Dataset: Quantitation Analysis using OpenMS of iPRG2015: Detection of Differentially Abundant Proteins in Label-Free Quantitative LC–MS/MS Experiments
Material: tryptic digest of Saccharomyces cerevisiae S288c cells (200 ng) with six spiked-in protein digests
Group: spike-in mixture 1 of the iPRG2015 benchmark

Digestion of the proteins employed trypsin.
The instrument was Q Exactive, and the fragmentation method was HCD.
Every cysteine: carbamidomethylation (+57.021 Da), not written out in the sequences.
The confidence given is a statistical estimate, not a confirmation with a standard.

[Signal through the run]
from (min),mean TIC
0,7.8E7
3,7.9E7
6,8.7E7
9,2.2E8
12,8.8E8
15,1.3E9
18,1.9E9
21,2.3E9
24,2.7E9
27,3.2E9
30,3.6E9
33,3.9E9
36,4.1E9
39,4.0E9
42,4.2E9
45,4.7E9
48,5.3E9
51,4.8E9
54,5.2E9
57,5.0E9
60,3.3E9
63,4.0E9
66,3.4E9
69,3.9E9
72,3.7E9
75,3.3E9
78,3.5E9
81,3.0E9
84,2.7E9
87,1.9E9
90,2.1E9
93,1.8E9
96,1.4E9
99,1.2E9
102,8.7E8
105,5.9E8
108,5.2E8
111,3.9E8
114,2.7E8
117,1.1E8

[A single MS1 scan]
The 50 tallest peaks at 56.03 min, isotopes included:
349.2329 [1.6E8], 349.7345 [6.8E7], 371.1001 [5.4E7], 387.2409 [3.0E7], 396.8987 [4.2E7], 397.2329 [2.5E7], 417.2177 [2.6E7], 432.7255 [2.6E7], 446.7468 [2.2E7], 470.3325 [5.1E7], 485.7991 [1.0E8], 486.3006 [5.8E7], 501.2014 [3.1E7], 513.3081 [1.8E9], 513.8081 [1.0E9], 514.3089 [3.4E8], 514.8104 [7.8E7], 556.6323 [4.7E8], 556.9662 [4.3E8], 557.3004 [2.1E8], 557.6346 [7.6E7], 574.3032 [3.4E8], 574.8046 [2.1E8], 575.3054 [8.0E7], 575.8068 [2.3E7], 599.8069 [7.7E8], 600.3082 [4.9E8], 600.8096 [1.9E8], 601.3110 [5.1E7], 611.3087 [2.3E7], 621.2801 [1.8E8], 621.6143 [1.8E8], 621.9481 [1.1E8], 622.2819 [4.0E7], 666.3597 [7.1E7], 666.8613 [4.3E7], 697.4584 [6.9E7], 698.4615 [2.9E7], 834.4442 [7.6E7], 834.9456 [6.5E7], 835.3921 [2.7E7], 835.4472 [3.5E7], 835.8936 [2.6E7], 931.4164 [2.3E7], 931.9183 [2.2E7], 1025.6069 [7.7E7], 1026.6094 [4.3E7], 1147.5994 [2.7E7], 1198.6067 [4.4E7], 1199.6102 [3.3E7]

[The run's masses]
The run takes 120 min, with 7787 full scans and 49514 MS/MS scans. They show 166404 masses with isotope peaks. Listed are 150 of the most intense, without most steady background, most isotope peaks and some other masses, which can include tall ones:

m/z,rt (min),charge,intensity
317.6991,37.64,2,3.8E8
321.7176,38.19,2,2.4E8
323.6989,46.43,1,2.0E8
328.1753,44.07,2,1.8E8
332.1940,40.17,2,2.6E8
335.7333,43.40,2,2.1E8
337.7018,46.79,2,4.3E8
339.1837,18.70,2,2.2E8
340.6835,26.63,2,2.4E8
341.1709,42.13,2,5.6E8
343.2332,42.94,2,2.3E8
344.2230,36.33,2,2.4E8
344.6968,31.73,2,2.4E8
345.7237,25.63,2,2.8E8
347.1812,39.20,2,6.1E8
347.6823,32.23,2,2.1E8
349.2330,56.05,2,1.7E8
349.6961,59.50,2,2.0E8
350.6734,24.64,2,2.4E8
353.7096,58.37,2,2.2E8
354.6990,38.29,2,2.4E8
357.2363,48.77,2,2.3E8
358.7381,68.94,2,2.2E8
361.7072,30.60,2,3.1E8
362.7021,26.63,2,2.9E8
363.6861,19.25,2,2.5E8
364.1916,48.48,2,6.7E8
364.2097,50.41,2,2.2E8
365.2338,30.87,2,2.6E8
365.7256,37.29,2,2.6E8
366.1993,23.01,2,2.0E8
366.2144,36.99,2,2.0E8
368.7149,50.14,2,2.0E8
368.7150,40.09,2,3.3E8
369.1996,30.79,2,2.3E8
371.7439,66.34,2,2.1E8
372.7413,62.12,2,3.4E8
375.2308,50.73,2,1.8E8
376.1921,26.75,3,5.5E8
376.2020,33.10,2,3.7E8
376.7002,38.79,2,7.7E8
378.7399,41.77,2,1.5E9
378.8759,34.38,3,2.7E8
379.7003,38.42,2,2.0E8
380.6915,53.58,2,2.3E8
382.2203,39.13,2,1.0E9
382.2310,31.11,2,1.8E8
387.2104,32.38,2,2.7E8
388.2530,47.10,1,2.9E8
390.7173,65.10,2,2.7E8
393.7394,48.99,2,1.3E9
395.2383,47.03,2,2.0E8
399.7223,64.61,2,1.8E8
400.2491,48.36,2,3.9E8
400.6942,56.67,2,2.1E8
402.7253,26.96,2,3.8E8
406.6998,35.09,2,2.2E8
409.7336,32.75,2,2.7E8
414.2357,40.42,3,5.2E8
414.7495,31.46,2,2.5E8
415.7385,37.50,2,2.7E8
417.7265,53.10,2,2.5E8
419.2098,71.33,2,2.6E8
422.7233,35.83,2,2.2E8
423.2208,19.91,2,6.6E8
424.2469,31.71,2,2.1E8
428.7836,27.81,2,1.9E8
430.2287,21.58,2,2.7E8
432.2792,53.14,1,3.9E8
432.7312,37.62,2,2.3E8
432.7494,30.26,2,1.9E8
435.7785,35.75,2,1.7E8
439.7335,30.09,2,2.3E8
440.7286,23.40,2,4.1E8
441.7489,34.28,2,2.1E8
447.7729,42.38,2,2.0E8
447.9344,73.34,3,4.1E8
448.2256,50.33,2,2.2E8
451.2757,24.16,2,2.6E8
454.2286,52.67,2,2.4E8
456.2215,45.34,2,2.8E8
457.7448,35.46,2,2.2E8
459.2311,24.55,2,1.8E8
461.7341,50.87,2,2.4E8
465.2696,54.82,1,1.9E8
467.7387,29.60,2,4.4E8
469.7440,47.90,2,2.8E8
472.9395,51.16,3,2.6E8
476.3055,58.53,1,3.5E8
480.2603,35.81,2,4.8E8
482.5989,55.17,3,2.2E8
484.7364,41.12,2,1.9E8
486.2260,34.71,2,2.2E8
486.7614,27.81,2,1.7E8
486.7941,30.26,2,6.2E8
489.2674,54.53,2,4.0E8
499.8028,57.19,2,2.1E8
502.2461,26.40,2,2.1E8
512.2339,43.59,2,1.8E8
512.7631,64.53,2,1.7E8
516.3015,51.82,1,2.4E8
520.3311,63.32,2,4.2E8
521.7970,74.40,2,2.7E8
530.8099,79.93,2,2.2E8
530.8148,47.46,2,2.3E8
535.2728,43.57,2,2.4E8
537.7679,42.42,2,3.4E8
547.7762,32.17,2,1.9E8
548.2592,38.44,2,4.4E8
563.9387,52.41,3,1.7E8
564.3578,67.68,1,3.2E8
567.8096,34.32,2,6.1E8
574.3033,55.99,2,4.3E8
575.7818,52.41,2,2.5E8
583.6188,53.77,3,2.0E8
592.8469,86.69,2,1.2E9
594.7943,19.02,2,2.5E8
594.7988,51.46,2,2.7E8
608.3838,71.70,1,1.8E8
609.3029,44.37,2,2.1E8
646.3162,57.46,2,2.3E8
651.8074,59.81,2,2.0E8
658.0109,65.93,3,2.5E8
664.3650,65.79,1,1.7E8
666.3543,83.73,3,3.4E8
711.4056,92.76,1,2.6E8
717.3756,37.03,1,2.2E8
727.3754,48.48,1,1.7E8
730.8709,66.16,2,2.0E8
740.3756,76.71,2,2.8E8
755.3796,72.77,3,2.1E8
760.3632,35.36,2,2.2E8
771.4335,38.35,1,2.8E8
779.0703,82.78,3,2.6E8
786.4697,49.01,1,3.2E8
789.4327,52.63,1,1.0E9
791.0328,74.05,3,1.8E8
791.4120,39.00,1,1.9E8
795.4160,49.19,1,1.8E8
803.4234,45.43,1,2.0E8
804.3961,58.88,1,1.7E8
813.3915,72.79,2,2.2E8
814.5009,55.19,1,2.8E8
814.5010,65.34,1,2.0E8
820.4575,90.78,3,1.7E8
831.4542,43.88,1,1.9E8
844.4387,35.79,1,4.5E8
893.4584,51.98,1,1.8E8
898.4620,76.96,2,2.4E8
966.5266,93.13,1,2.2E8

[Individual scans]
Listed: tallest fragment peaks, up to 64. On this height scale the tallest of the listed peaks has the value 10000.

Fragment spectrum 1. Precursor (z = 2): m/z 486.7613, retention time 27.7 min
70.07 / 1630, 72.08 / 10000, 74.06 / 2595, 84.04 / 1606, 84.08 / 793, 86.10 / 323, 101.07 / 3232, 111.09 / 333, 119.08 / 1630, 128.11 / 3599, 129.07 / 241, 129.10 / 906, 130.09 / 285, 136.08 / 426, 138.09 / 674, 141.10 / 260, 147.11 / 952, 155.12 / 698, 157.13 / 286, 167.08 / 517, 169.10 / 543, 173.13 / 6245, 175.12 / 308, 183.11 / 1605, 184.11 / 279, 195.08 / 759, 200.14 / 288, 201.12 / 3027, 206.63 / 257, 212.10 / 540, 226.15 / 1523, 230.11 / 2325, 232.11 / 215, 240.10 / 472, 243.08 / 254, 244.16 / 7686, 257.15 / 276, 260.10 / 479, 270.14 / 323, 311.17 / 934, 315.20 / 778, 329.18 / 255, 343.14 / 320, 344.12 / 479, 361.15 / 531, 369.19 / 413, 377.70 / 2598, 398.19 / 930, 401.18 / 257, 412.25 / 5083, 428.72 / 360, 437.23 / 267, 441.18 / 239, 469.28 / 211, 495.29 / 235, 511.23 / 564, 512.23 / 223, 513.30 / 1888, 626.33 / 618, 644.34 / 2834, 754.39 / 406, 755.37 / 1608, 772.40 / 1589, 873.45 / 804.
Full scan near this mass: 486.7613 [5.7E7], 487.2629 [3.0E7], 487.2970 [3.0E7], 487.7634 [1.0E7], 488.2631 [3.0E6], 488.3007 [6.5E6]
Peak assignments:
147.11	y1 +K
244.16	y2 +P
315.20	y3 +A
412.25	y4 +P
206.63	y4 2+
513.30	y5 +T
257.15	y5 2+
644.34	y6 +M
772.40	y7 +Q
873.45	y8 +T
437.23	y8 2+
201.12	b2 +VT
329.18	b3 +Q
129.10	y1-H2O
130.09	y1-NH3
226.15	y2-H2O
495.29	y5-H2O
626.33	y6-H2O
754.39	y7-H2O
755.37	y7-NH3
377.70	y7-H2O 2+
428.72	y8-NH3 2+
183.11	b2-H2O
311.17	b3-H2O
173.13	a2
141.10	internal PA-CO
169.10	internal PA
212.10	internal TQ-H2O
230.11	internal TQ
232.11	internal QM-CO
260.10	internal QM
270.14	internal TPA
343.14	internal TQM-H2O
361.15	internal TQM
401.18	internal MTPA
70.07	imm. P
72.08	imm. V
74.06	imm. T
84.04	imm. Q-NH3
84.08	imm. K-NH3
101.07	imm. Q
Proposed sequence: VTQMTPAPK
Posterior probability: 99%
From: Large ribosomal subunit protein eL36B (RPL36B, O14455)

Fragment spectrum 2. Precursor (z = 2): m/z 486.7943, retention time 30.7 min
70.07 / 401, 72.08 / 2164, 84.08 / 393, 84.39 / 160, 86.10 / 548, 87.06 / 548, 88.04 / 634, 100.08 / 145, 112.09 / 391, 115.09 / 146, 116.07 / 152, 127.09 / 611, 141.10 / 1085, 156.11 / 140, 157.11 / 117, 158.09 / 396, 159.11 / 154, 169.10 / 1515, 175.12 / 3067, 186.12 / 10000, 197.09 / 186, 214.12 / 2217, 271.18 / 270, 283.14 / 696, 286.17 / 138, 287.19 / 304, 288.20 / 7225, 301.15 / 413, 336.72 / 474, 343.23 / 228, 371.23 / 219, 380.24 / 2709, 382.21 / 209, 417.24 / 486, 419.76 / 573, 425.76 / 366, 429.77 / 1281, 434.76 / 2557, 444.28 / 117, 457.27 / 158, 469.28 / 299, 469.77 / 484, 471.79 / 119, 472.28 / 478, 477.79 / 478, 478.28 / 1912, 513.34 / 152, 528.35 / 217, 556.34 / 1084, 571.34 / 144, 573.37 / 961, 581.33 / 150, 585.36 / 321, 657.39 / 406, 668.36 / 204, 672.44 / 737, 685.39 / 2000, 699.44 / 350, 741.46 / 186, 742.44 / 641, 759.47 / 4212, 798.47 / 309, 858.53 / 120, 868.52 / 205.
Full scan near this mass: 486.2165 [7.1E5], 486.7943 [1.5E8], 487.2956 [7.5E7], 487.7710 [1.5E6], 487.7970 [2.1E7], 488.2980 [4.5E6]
Peak assignments:
175.12	y1 +R
288.20	y2 +I
417.24	y3 +E
573.37	y4 +K[Dimethyl]
287.19	y4 2+
672.44	y5 +V
336.72	y5 2+
759.47	y6 +S
380.24	y6 2+
858.53	y7 +V
429.77	y7 2+
214.12	b2 +NV
301.15	b3 +S
556.34	b5 +VK[Dimethyl]
685.39	b6 +E
798.47	b7 +I
157.11	y1-H2O
158.09	y1-NH3
271.18	y2-NH3
741.46	y6-H2O
742.44	y6-NH3
371.23	y6-H2O 2+
197.09	b2-NH3
283.14	b3-H2O
382.21	b4-H2O
668.36	b6-NH3
87.06	a1
186.12	a2
528.35	a5
657.39	a6
477.79	parent-H2O 2+
478.28	parent-NH3 2+
286.17	internal K[Dimethyl]E
343.23	internal SVK[Dimethyl]
472.28	internal SVK[Dimethyl]E
72.08	imm. V
86.10	imm. L/I
112.09	imm. R-NH3
Proposed sequence: NVSVK[Dimethyl]EIR
Posterior probability: 90%
From: Elongation factor 1-alpha (TEF1, P02994)

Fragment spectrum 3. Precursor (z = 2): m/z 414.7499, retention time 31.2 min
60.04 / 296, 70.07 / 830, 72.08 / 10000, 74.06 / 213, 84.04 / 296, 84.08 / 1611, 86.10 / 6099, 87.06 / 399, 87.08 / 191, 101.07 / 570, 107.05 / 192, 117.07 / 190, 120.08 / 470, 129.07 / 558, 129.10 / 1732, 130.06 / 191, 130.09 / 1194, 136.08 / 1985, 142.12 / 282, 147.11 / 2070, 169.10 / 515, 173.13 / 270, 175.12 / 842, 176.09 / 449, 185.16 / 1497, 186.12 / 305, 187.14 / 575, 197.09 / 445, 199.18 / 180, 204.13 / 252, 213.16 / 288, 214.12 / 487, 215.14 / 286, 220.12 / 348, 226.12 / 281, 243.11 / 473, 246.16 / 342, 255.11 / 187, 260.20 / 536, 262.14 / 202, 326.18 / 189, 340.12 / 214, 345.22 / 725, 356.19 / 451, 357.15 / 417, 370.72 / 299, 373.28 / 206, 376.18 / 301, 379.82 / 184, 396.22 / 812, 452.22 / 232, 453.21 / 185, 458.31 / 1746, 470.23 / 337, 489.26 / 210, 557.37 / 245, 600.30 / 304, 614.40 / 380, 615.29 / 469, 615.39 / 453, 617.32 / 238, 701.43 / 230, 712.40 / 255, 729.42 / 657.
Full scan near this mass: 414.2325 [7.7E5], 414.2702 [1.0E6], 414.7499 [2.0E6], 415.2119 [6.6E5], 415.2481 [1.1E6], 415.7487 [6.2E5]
Peak assignments:
147.11	y1 +K
260.20	y2 +I
373.28	y3 +L
615.39	y5 +NQ
729.42	y6 +N
214.12	b2 +VN
129.10	y1-H2O
130.09	y1-NH3
712.40	y6-NH3
197.09	b2-NH3
186.12	a2
243.11	internal NQ
356.19	internal NQL
357.15	internal NNQ
470.23	internal NNQL
72.08	imm. V
84.04	imm. Q-NH3
84.08	imm. K-NH3
86.10	imm. L/I
87.06	imm. N
101.07	imm. Q
Proposed sequence: VNNQLIK
Posterior probability: 98%
From: Large ribosomal subunit protein uL6A (RPL9A, P05738) (or a close relative)
Probable second peptide in the scan: AGSGVIVAR (2+, m/z 415.25): b2 129.07, y1 175.12, y2 246.16, y3 345.22, y4 458.31, y6 614.40, y7 701.43

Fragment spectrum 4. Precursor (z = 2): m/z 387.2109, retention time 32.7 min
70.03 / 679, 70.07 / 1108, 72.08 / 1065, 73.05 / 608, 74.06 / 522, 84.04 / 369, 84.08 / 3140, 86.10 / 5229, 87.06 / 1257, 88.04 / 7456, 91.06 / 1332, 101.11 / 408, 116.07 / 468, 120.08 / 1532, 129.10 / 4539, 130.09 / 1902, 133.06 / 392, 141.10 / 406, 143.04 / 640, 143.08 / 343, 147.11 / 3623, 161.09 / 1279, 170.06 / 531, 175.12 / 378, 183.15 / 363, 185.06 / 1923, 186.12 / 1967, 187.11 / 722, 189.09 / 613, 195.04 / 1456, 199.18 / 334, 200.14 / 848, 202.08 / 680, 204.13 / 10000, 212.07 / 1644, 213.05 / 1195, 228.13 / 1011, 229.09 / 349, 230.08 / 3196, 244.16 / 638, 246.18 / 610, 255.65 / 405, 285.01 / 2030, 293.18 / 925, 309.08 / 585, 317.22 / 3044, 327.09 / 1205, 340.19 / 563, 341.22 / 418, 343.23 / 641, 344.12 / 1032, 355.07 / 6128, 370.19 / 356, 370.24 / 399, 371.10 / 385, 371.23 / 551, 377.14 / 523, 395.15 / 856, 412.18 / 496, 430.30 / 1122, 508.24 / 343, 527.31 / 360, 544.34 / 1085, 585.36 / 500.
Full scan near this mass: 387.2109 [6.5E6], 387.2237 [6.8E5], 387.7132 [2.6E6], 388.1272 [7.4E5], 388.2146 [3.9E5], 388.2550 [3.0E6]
Peak assignments:
147.11	y1 +K
204.13	y2 +G
317.22	y3 +L
430.30	y4 +L
544.34	y5 +N
230.08	b2 +DN
344.12	b3 +N
129.10	y1-H2O
130.09	y1-NH3
186.12	y2-H2O
187.11	y2-NH3
527.31	y5-NH3
212.07	b2-H2O
213.05	b2-NH3
327.09	b3-NH3
88.04	a1
202.08	a2
200.14	internal NL-CO
228.13	internal NL
229.09	internal NN
341.22	internal NLL
84.08	imm. K-NH3
86.10	imm. L/I
87.06	imm. N
101.11	imm. K
Proposed sequence: DNNLLGK
Posterior probability: 98%
From: Heat shock protein SSA1 (SSA1, P10591) (or a close relative)

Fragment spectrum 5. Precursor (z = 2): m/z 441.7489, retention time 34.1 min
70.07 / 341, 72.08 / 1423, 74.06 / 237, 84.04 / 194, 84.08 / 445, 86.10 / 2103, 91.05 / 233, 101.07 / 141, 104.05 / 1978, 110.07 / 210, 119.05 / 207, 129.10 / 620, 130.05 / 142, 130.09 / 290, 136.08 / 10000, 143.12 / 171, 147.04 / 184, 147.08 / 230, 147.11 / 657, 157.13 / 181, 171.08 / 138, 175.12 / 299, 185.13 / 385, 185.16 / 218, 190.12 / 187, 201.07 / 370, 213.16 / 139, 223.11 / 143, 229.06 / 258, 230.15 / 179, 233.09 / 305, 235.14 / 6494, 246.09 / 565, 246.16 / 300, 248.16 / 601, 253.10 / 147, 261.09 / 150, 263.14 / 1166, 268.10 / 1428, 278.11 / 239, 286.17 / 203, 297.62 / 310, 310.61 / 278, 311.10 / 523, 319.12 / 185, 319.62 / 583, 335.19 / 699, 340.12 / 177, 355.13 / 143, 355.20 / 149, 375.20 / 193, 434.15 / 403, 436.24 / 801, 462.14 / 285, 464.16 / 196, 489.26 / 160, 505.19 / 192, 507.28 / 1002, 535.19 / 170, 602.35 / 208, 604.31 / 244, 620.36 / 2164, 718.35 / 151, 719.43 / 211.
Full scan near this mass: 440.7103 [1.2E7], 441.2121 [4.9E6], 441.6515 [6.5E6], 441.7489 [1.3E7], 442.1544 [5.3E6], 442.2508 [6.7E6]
Peak assignments:
147.11	y1 +K
248.16	y2 +T
335.19	y3 +S
436.24	y4 +T
507.28	y5 +A
620.36	y6 +I
719.43	y7 +V
263.14	b2 +YV
129.10	y1-H2O
130.09	y1-NH3
230.15	y2-H2O
489.26	y5-H2O
602.35	y6-H2O
235.14	a2
157.13	internal IA-CO
185.13	internal IA
185.16	internal VI-CO
213.16	internal VI
286.17	internal IAT
72.08	imm. V
74.06	imm. T
84.08	imm. K-NH3
86.10	imm. L/I
136.08	imm. Y
Proposed sequence: YVIATSTK
Posterior probability: 99%
From: Large ribosomal subunit protein eL6A (RPL6A, Q02326) (or a close relative)

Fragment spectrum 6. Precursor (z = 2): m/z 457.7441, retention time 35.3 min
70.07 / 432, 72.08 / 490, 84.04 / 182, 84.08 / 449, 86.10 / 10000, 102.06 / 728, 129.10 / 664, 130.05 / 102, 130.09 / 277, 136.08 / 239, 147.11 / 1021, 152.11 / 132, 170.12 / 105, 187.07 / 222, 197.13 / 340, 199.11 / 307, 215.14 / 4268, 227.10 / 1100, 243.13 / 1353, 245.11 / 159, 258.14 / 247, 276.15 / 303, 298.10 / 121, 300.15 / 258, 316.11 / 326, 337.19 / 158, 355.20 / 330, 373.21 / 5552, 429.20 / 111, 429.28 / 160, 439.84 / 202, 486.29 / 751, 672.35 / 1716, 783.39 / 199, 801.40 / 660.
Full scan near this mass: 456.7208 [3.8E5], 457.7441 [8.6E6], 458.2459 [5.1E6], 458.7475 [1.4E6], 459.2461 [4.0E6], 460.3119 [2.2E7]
Peak assignments:
147.11	y1 +K
276.15	y2 +E
373.21	y3 +P
486.29	y4 +I
672.35	y6 +GE
801.40	y7 +E
243.13	b2 +LE
300.15	b3 +G
429.20	b4 +E
129.10	y1-H2O
130.09	y1-NH3
258.14	y2-H2O
355.20	y3-H2O
783.39	y7-H2O
215.14	a2
187.07	internal EG
199.11	internal PE-CO
227.10	internal PE
298.10	internal EGE-H2O
316.11	internal EGE
70.07	imm. P
84.04	imm. E-H2O
84.08	imm. K-NH3
86.10	imm. L/I
102.06	imm. E
Proposed sequence: LEGEIPEK
Posterior probability: 99%
From: Glycerol-1-phosphate phosphohydrolase 1 (GPP1, P41277)

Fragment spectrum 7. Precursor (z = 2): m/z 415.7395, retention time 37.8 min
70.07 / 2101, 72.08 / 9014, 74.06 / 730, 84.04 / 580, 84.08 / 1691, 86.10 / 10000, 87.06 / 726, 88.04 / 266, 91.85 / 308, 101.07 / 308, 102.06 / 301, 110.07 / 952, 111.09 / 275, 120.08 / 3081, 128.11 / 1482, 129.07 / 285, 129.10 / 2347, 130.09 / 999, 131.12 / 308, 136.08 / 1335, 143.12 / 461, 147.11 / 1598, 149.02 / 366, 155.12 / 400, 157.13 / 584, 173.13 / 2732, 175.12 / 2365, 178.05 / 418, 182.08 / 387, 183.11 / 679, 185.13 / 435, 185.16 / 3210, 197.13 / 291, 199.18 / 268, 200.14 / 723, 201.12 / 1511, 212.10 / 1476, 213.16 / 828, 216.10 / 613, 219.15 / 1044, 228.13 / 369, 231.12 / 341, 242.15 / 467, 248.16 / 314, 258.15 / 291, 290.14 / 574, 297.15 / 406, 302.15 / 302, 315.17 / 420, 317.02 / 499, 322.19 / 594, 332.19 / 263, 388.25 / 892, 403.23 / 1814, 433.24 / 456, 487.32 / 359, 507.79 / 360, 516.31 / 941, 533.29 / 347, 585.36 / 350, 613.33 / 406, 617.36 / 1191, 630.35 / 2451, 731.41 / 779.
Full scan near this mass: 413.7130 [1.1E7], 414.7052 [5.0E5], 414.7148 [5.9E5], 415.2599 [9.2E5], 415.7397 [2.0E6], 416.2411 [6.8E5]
Peak assignments:
175.12	y1 +R
290.14	y2 +D
403.23	y3 +I
516.31	y4 +I
630.35	y5 +N
731.41	y6 +T
201.12	b2 +VT
315.17	b3 +N
613.33	y5-NH3
183.11	b2-H2O
297.15	b3-H2O
173.13	a2
200.14	internal NI-CO
216.10	internal TN
228.13	internal NI
72.08	imm. V
74.06	imm. T
86.10	imm. L/I
87.06	imm. N
88.04	imm. D
Proposed sequence: VTNIIDR
Posterior probability: 50%
Alternative assignments: VTNILDR (confidence 50%)
From: Transposon Ty1-ML2 Gag-Pol polyprotein (TY1B-ML2, Q03434) (or a close relative)

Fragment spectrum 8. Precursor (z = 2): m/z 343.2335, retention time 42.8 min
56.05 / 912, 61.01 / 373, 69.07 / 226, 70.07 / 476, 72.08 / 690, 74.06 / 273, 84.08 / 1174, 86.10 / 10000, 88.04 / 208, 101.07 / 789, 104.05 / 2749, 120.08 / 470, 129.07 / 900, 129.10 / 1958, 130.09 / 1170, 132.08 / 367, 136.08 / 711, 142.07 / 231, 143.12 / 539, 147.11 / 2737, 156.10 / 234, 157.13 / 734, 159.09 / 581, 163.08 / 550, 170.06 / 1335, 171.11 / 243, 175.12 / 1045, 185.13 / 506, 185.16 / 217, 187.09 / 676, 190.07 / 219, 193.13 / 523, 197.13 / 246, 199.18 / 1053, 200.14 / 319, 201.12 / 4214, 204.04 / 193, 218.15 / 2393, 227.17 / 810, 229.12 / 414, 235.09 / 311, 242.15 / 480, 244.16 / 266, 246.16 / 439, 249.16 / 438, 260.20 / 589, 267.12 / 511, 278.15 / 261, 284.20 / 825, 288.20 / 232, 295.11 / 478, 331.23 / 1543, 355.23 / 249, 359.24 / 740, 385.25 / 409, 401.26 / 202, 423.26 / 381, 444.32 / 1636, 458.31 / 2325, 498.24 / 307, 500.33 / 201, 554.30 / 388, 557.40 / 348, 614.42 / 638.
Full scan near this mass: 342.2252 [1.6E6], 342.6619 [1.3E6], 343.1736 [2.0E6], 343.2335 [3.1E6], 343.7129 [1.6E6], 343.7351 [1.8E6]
Peak assignments:
147.11	y1 +K
218.15	y2 +A
331.23	y3 +I
444.32	y4 +I
557.40	y5 +I
614.42	y6 +G
129.07	b2 +AG
242.15	b3 +I
355.23	b4 +I
129.10	y1-H2O
130.09	y1-NH3
200.14	y2-H2O
201.12	y2-NH3
101.07	a2
143.12	internal GI-CO
157.13	internal IA-CO
171.11	internal GI
185.13	internal IA
199.18	internal II-CO
227.17	internal II
284.20	internal GII
84.08	imm. K-NH3
86.10	imm. L/I
Proposed sequence: AGIIIAK
Posterior probability: 99%
From: Small ribosomal subunit protein uS5 (RPS2, P25443)

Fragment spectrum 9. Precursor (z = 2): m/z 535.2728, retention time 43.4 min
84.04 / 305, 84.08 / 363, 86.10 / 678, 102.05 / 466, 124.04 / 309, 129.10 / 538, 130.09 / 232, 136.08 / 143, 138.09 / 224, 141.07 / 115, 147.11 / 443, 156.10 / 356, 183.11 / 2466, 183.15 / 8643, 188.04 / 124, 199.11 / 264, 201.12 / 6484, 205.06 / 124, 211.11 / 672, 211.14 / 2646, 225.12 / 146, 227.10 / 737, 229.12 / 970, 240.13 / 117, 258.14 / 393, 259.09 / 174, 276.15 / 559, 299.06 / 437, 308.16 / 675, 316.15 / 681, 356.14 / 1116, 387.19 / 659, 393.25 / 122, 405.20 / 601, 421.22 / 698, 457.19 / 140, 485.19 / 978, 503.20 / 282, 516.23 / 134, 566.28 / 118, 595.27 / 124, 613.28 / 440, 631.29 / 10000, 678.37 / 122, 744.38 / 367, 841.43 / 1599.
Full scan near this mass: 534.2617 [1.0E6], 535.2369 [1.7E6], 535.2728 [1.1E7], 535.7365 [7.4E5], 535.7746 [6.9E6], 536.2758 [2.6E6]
Peak assignments:
147.11	y1 +K
276.15	y2 +E
405.20	y3 +E
631.29	y5 +PE
316.15	y5 2+
744.38	y6 +I
841.43	y7 +P
421.22	y7 2+
229.12	b2 +EV
129.10	y1-H2O
130.09	y1-NH3
258.14	y2-H2O
387.19	y3-H2O
516.23	y4-H2O
613.28	y5-H2O
211.11	b2-H2O
308.16	b3-H2O
102.05	a1
201.12	a2
183.15	internal PI-CO
199.11	internal PE-CO
211.14	internal PI
227.10	internal PE
259.09	internal EE
356.14	internal PEE
485.19	internal PEEE
566.28	internal PIPEE
84.04	imm. E-H2O
84.08	imm. K-NH3
86.10	imm. L/I
Proposed sequence: EVPIPEEEK
Posterior probability: 99%
From: ATP-dependent molecular chaperone HSC82 (HSC82, P15108) (or a close relative)

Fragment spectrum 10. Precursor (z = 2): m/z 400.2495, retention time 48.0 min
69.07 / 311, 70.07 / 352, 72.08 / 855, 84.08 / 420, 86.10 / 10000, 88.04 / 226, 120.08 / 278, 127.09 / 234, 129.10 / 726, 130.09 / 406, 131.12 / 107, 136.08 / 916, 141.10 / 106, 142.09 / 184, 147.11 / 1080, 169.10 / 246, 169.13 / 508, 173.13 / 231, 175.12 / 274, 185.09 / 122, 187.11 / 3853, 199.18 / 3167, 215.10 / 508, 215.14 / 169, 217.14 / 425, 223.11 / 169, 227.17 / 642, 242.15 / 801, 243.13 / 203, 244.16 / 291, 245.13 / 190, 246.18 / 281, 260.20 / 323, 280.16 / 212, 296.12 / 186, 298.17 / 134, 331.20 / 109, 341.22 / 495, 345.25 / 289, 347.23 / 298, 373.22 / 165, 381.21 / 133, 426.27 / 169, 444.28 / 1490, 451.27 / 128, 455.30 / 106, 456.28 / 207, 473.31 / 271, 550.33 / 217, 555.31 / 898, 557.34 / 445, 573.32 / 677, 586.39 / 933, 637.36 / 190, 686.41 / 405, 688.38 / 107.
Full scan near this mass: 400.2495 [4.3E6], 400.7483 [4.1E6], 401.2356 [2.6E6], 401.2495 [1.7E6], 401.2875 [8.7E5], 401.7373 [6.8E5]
Peak assignments:
147.11	y1 +K
244.16	y2 +P
331.20	y3 +S
444.28	y4 +I
573.32	y5 +E
686.41	y6 +I
227.17	b2 +LI
129.10	y1-H2O
130.09	y1-NH3
426.27	y4-H2O
555.31	y5-H2O
199.18	a2
185.09	internal SP
215.14	internal IE-CO
243.13	internal IE
280.16	internal ISP-H2O
298.17	internal ISP
70.07	imm. P
84.08	imm. K-NH3
86.10	imm. L/I
Proposed sequence: LIEISPK
Posterior probability: 99%
From: Phosphatidate cytidylyltransferase (CDS1, P38221)

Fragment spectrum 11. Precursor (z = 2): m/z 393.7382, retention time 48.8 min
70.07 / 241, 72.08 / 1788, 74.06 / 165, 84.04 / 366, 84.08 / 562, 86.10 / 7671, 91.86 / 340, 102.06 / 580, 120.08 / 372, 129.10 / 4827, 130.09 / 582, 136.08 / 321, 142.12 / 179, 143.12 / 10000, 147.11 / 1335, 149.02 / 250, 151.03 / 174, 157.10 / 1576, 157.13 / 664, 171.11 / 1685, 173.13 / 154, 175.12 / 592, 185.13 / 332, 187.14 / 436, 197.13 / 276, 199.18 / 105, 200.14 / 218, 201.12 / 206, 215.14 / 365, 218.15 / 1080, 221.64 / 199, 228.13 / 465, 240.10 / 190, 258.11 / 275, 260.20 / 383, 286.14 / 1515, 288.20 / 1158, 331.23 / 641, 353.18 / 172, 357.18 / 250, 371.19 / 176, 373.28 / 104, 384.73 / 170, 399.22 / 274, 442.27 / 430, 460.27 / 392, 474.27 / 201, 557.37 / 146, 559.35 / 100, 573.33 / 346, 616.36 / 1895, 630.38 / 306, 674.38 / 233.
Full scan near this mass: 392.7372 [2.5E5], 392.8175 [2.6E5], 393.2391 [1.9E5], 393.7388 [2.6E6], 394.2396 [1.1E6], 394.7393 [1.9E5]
Peak assignments:
147.11	y1 +K
218.15	y2 +A
331.23	y3 +I
460.27	y4 +E
559.35	y5 +V
616.36	y6 +G
171.11	b2 +GL
228.13	b3 +G
129.10	y1-H2O
130.09	y1-NH3
201.12	y2-NH3
442.27	y4-H2O
143.12	a2
200.14	a3
384.73	parent-H2O 2+
157.10	internal GV
157.13	internal IA-CO
185.13	internal IA
286.14	internal GVE
399.22	internal LGVE
72.08	imm. V
84.04	imm. E-H2O
84.08	imm. K-NH3
86.10	imm. L/I
102.06	imm. E
Proposed sequence: GLGVEIAK
Posterior probability: 99%
From: Ubiquitin-activating enzyme E1 1 (UBA1, P22515)

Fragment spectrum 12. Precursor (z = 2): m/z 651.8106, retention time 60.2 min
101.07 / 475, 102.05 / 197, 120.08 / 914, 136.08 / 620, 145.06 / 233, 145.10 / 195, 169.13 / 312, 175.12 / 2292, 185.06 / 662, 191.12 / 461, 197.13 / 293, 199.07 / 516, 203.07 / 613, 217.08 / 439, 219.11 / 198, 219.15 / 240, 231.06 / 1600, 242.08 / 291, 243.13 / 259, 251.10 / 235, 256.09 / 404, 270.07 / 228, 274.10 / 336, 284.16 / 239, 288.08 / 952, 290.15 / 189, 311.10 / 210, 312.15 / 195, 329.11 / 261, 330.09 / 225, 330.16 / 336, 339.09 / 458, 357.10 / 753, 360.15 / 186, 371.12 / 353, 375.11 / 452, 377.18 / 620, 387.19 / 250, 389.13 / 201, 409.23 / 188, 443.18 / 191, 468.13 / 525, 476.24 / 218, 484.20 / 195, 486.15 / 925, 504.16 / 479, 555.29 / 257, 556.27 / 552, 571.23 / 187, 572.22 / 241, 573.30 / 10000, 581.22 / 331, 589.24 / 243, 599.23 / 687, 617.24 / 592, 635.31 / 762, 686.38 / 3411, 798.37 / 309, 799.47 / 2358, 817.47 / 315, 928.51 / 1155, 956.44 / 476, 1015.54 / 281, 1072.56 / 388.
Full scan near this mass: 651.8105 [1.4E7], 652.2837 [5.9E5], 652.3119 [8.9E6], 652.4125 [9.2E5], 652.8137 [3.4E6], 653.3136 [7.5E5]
Peak assignments:
175.12	y1 +R
290.15	y2 +D
377.18	y3 +S
476.24	y4 +V
573.30	y5 +P
686.38	y6 +L
799.47	y7 +L
928.51	y8 +E
1015.54	y9 +S
1072.56	y10 +G
231.06	b2 +DD
288.08	b3 +G
375.11	b4 +S
504.16	b5 +E
617.24	b6 +L
360.15	y3-NH3
555.29	y5-H2O
556.27	y5-NH3
270.07	b3-H2O
357.10	b4-H2O
486.15	b5-H2O
599.23	b6-H2O
203.07	a2
589.24	a6
145.06	internal GS
169.13	internal PV-CO
197.13	internal PV
199.07	internal SE-H2O
217.08	internal SE
243.13	internal EL
256.09	internal GSE-H2O
274.10	internal GSE
284.16	internal PVS
312.15	internal SEL-H2O
330.16	internal SEL
387.19	internal GSEL
389.13	internal DGSE
102.05	imm. E
Proposed sequence: DDGSELLPVSDR
Posterior probability: 99%
From: ATP-dependent 6-phosphofructokinase subunit alpha (PFK1, P16861)

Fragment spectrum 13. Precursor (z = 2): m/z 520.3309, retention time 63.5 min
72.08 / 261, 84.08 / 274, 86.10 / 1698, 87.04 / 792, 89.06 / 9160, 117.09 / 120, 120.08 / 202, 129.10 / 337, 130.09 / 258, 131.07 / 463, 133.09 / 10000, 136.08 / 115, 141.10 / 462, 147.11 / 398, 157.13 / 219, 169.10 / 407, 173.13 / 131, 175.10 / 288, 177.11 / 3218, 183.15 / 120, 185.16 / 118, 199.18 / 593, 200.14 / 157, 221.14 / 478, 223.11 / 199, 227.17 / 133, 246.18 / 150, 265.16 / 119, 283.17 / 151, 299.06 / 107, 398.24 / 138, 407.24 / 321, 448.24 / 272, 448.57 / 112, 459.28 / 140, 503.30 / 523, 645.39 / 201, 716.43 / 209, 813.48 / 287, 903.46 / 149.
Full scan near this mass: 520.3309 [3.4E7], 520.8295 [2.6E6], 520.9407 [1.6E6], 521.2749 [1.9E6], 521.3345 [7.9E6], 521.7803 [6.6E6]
Peak assignments:
147.11	y1 +K
645.39	y6
716.43	y7 +A
813.48	y8 +P
407.24	y8 2+
227.17	b2 +II
129.10	y1-H2O
130.09	y1-NH3
398.24	y8-H2O 2+
199.18	a2
84.08	imm. K-NH3
86.10	imm. L/I
Proposed sequence: IIPATINGLK
Posterior probability: 90%
From: Importin subunit beta-4 (KAP123, P40069)

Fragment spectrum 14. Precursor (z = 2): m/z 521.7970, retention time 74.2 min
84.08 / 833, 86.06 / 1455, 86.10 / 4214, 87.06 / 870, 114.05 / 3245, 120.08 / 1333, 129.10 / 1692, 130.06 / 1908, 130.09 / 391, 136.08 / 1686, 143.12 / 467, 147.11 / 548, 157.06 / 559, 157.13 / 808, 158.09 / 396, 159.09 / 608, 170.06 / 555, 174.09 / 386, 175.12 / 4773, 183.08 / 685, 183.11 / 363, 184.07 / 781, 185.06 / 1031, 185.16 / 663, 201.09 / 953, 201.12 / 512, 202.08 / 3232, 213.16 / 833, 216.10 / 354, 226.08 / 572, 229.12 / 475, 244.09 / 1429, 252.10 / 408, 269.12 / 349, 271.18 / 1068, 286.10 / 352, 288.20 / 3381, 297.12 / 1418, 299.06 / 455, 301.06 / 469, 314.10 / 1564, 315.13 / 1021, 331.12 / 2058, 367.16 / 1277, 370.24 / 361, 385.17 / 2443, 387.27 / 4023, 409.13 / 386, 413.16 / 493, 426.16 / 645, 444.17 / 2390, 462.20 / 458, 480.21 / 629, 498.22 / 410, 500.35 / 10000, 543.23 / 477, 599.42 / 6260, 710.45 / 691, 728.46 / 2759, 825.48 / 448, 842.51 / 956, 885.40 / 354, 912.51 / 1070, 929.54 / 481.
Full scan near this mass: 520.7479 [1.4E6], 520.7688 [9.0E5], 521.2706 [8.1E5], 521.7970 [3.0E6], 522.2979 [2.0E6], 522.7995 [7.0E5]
Peak assignments:
175.12	y1 +R
288.20	y2 +L
387.27	y3 +V
500.35	y4 +L
599.42	y5 +V
728.46	y6 +E
842.51	y7 +N
929.54	y8 +S
114.05	b1 +[Acetyl]-A
201.09	b2 +S
315.13	b3 +N
444.17	b4 +E
543.23	b5 +V
158.09	y1-NH3
271.18	y2-NH3
370.24	y3-NH3
710.45	y6-H2O
825.48	y7-NH3
912.51	y8-NH3
183.08	b2-H2O
297.12	b3-H2O
426.16	b4-H2O
86.06	a1
174.09	internal SN-CO
184.07	internal SN-H2O
185.16	internal VL-CO
201.12	internal EV-CO
202.08	internal SN
213.16	internal VL
216.10	internal NE-CO
226.08	internal NE-H2O
229.12	internal EV
244.09	internal NE
331.12	internal SNE
86.10	imm. L/I
87.06	imm. N
Proposed sequence: [Acetyl]-ASNEVLVLR
Posterior probability: 99%
From: Small ribosomal subunit protein RACK1 (ASC1, P38011)

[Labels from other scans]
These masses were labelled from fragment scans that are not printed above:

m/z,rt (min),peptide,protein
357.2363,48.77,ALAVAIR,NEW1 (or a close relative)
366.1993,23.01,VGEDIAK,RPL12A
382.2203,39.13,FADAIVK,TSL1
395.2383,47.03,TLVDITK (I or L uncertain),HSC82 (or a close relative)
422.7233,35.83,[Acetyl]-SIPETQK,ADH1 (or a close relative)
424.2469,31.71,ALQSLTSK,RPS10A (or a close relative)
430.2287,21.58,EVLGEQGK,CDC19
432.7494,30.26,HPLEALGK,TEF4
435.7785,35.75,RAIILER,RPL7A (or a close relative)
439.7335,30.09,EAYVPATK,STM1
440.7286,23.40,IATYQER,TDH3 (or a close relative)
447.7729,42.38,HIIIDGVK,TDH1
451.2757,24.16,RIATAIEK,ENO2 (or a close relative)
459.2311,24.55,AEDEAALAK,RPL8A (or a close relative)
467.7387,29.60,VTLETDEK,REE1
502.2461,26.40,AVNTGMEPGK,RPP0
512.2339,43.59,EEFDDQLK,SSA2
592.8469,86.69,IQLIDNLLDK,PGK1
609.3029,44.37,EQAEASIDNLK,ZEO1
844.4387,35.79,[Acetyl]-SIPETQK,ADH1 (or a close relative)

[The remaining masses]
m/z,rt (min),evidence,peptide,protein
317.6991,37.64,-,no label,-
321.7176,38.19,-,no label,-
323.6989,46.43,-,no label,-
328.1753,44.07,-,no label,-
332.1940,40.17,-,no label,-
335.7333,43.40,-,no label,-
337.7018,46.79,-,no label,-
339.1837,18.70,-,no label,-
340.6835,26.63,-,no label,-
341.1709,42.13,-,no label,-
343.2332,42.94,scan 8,AGIIIAK,RPS2
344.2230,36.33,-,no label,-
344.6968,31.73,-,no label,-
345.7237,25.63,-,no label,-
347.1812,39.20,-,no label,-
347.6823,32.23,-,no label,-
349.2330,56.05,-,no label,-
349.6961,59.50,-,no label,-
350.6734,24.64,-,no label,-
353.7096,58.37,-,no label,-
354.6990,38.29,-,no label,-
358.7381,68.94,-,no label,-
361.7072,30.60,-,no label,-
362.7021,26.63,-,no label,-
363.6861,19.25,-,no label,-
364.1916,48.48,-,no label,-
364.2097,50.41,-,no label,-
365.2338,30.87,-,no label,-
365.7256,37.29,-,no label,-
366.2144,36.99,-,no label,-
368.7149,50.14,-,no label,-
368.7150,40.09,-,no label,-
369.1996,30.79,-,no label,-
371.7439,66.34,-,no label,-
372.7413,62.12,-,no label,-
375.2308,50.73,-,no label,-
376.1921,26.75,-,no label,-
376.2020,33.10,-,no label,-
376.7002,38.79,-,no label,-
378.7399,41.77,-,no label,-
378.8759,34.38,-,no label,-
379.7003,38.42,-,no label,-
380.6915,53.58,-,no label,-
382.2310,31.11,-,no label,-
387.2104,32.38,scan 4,DNNLLGK,SSA1 (or a close relative)
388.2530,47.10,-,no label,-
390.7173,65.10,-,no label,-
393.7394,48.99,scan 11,GLGVEIAK,UBA1
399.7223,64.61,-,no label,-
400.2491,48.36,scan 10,LIEISPK,CDS1
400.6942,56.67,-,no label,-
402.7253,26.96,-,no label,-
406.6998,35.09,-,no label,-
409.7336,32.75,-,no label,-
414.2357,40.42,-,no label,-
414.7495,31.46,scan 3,VNNQLIK,RPL9A (or a close relative)
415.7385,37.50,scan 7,VTNIIDR (I or L uncertain),TY1B-ML2 (or a close relative)
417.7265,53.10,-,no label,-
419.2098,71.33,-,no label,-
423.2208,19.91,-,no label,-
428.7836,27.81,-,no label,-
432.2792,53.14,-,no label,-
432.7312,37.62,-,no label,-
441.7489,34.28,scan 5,YVIATSTK,RPL6A (or a close relative)
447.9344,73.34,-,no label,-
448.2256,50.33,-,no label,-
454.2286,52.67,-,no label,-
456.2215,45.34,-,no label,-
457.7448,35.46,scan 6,LEGEIPEK,GPP1
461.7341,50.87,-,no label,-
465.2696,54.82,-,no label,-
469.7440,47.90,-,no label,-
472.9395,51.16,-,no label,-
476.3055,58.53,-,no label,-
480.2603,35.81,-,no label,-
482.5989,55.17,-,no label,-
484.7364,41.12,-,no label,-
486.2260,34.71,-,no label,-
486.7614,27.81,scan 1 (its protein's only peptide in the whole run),VTQMTPAPK,RPL36B (rests on one peptide)
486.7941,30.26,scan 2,NVSVK[Dimethyl]EIR,TEF1
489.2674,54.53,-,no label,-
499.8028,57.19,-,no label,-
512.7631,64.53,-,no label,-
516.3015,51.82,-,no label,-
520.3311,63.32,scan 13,IIPATINGLK,KAP123
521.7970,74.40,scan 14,[Acetyl]-ASNEVLVLR,ASC1
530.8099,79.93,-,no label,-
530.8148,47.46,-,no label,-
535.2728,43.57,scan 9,EVPIPEEEK,HSC82 (or a close relative)
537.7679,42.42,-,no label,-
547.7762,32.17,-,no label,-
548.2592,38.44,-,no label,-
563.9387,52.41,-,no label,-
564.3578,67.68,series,"likely a PEG-type polymer or detergent, one of a series 44.026 Da apart in neutral mass",-
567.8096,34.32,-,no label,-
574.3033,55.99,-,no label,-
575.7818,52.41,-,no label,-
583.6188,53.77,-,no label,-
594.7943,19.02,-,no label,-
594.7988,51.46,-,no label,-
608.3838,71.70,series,"likely a PEG-type polymer or detergent, one of a series 44.026 Da apart in neutral mass",-
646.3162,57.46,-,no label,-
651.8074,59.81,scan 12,DDGSELLPVSDR,PFK1
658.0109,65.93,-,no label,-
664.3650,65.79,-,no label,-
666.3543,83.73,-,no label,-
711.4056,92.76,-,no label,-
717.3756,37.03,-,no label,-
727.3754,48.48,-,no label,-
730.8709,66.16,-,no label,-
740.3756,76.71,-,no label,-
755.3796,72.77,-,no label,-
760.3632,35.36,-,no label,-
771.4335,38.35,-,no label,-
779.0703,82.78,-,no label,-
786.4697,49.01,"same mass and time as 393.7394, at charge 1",GLGVEIAK,UBA1
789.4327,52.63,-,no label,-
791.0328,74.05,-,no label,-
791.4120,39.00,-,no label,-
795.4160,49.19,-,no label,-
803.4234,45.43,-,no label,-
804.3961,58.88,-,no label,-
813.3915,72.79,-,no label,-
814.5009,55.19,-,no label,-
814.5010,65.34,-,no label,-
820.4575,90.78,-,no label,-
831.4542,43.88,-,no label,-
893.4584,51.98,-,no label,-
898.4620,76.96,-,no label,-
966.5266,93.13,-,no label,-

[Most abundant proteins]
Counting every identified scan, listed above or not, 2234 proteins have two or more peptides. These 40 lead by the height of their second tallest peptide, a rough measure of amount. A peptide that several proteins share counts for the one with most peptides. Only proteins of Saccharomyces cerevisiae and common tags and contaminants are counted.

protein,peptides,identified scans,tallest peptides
"Glyceraldehyde-3-phosphate dehydrogenase 3 (TDH3, P00359)",30,104,1.9E9 1.8E9 1.8E9
"Enolase 2 (ENO2, P00925)",27,85,1.8E9 1.4E9 1.4E9
"Pyruvate decarboxylase isozyme 1 (PDC1, P06169)",37,115,1.8E9 1.3E9 1.3E9
"Alcohol dehydrogenase 1 (ADH1, P00330)",21,54,1.3E9 1.3E9 1.1E9
"Phosphoglycerate kinase (PGK1, P00560)",34,68,1.2E9 1.2E9 9.2E8
"Elongation factor 1-alpha (TEF1, P02994)",19,54,2.0E9 1.1E9 1.0E9
"Pyruvate kinase 1 (CDC19, P00549)",45,94,1.1E9 9.9E8 8.8E8
"Phosphoglycerate mutase 1 (GPM1, P00950)",16,35,1.1E9 9.4E8 7.6E8
"Heat shock protein SSA1 (SSA1, P10591)",45,106,6.2E8 6.2E8 4.6E8
"Fructose-bisphosphate aldolase (FBA1, P14540)",18,41,8.2E8 5.8E8 4.0E8
"Small ribosomal subunit protein uS2A (RPS0A, P32905)",10,14,6.7E8 5.1E8 3.4E8
"Ribosome-associated molecular chaperone SSB2 (SSB2, P40150)",26,48,5.1E8 4.6E8 4.4E8
"Elongation factor 2 (EFT1, P32324)",43,84,5.4E8 4.4E8 4.2E8
"Large ribosomal subunit protein uL11A (RPL12A, P0CX53)",12,22,5.0E8 4.2E8 2.8E8
"Large ribosomal subunit protein uL5A (RPL11A, P0C0W9) (or a close relative)",4,5,4.8E8 4.1E8 3.7E8
"Small ribosomal subunit protein eS19A (RPS19A, P07280) (or a close relative)",8,26,5.7E8 3.9E8 2.9E8
"Small ribosomal subunit protein uS13A (RPS18A, P0CX55)",14,26,4.8E8 3.8E8 3.4E8
"Large ribosomal subunit protein eL19A (RPL19A, P0CX82)",10,16,3.8E8 3.7E8 2.2E8
"Large ribosomal subunit protein eL36A (RPL36A, P05745)",6,12,5.3E8 3.7E8 2.7E8
"Small ribosomal subunit protein eS4B (RPS4B, P0CX36)",16,28,3.9E8 3.6E8 2.7E8
"Small ribosomal subunit protein eS17B (RPS17B, P14127) (or a close relative)",11,21,4.4E8 3.5E8 3.4E8
"Large ribosomal subunit protein eL8A (RPL8A, P17076)",20,35,4.0E8 3.4E8 3.1E8
"Large ribosomal subunit protein uL10 (RPP0, P05317)",9,20,4.4E8 3.4E8 3.3E8
"Large ribosomal subunit protein eL13B (RPL13B, P40212)",8,18,6.4E8 3.4E8 3.3E8
"Small ribosomal subunit protein eS27A (RPS27A, P35997) (or a close relative)",6,8,4.6E8 3.4E8 2.7E8
"Elongation factor 3A (YEF3, P16521)",43,101,3.9E8 3.3E8 2.6E8
"ATP-dependent molecular chaperone HSC82 (HSC82, P15108)",47,75,3.9E8 3.3E8 3.2E8
"Small ribosomal subunit protein uS9A (RPS16A, P0CX51)",10,23,4.0E8 3.3E8 3.1E8
"Small ribosomal subunit protein eS24A (RPS24A, P0CX31)",7,20,5.3E8 3.3E8 1.7E8
"Small ribosomal subunit protein eS6A (RPS6A, P0CX37)",9,15,3.9E8 3.3E8 2.3E8
"Small ribosomal subunit protein uS8A (RPS22A, P0C0W1) (or a close relative)",9,13,3.3E8 3.3E8 2.7E8
"Small ribosomal subunit protein uS19 (RPS15, Q01855)",5,12,6.1E8 3.3E8 3.8E7
"Small ribosomal subunit protein eS1B (RPS1B, P23248)",23,39,4.4E8 3.2E8 2.8E8
"Small ribosomal subunit protein eS12 (RPS12, P48589)",4,11,3.6E8 3.1E8 3.0E8
"Large ribosomal subunit protein eL21A (RPL21A, Q02753) (or a close relative)",5,9,3.7E8 3.1E8 2.6E8
"Large ribosomal subunit protein eL34A (RPL34A, P87262) (or a close relative)",3,8,3.8E8 3.1E8 3.0E6
"Large ribosomal subunit protein P2A (RPP2A, P05319)",5,7,3.8E8 3.1E8 2.1E7
"Large ribosomal subunit protein uL4B (RPL4B, P49626)",18,35,4.2E8 3.0E8 2.2E8
"Small ribosomal subunit protein uS15 (RPS13, P05756)",11,24,3.3E8 3.0E8 3.0E8
"Triosephosphate isomerase (TPI1, P00942)",12,21,3.9E8 2.9E8 2.7E8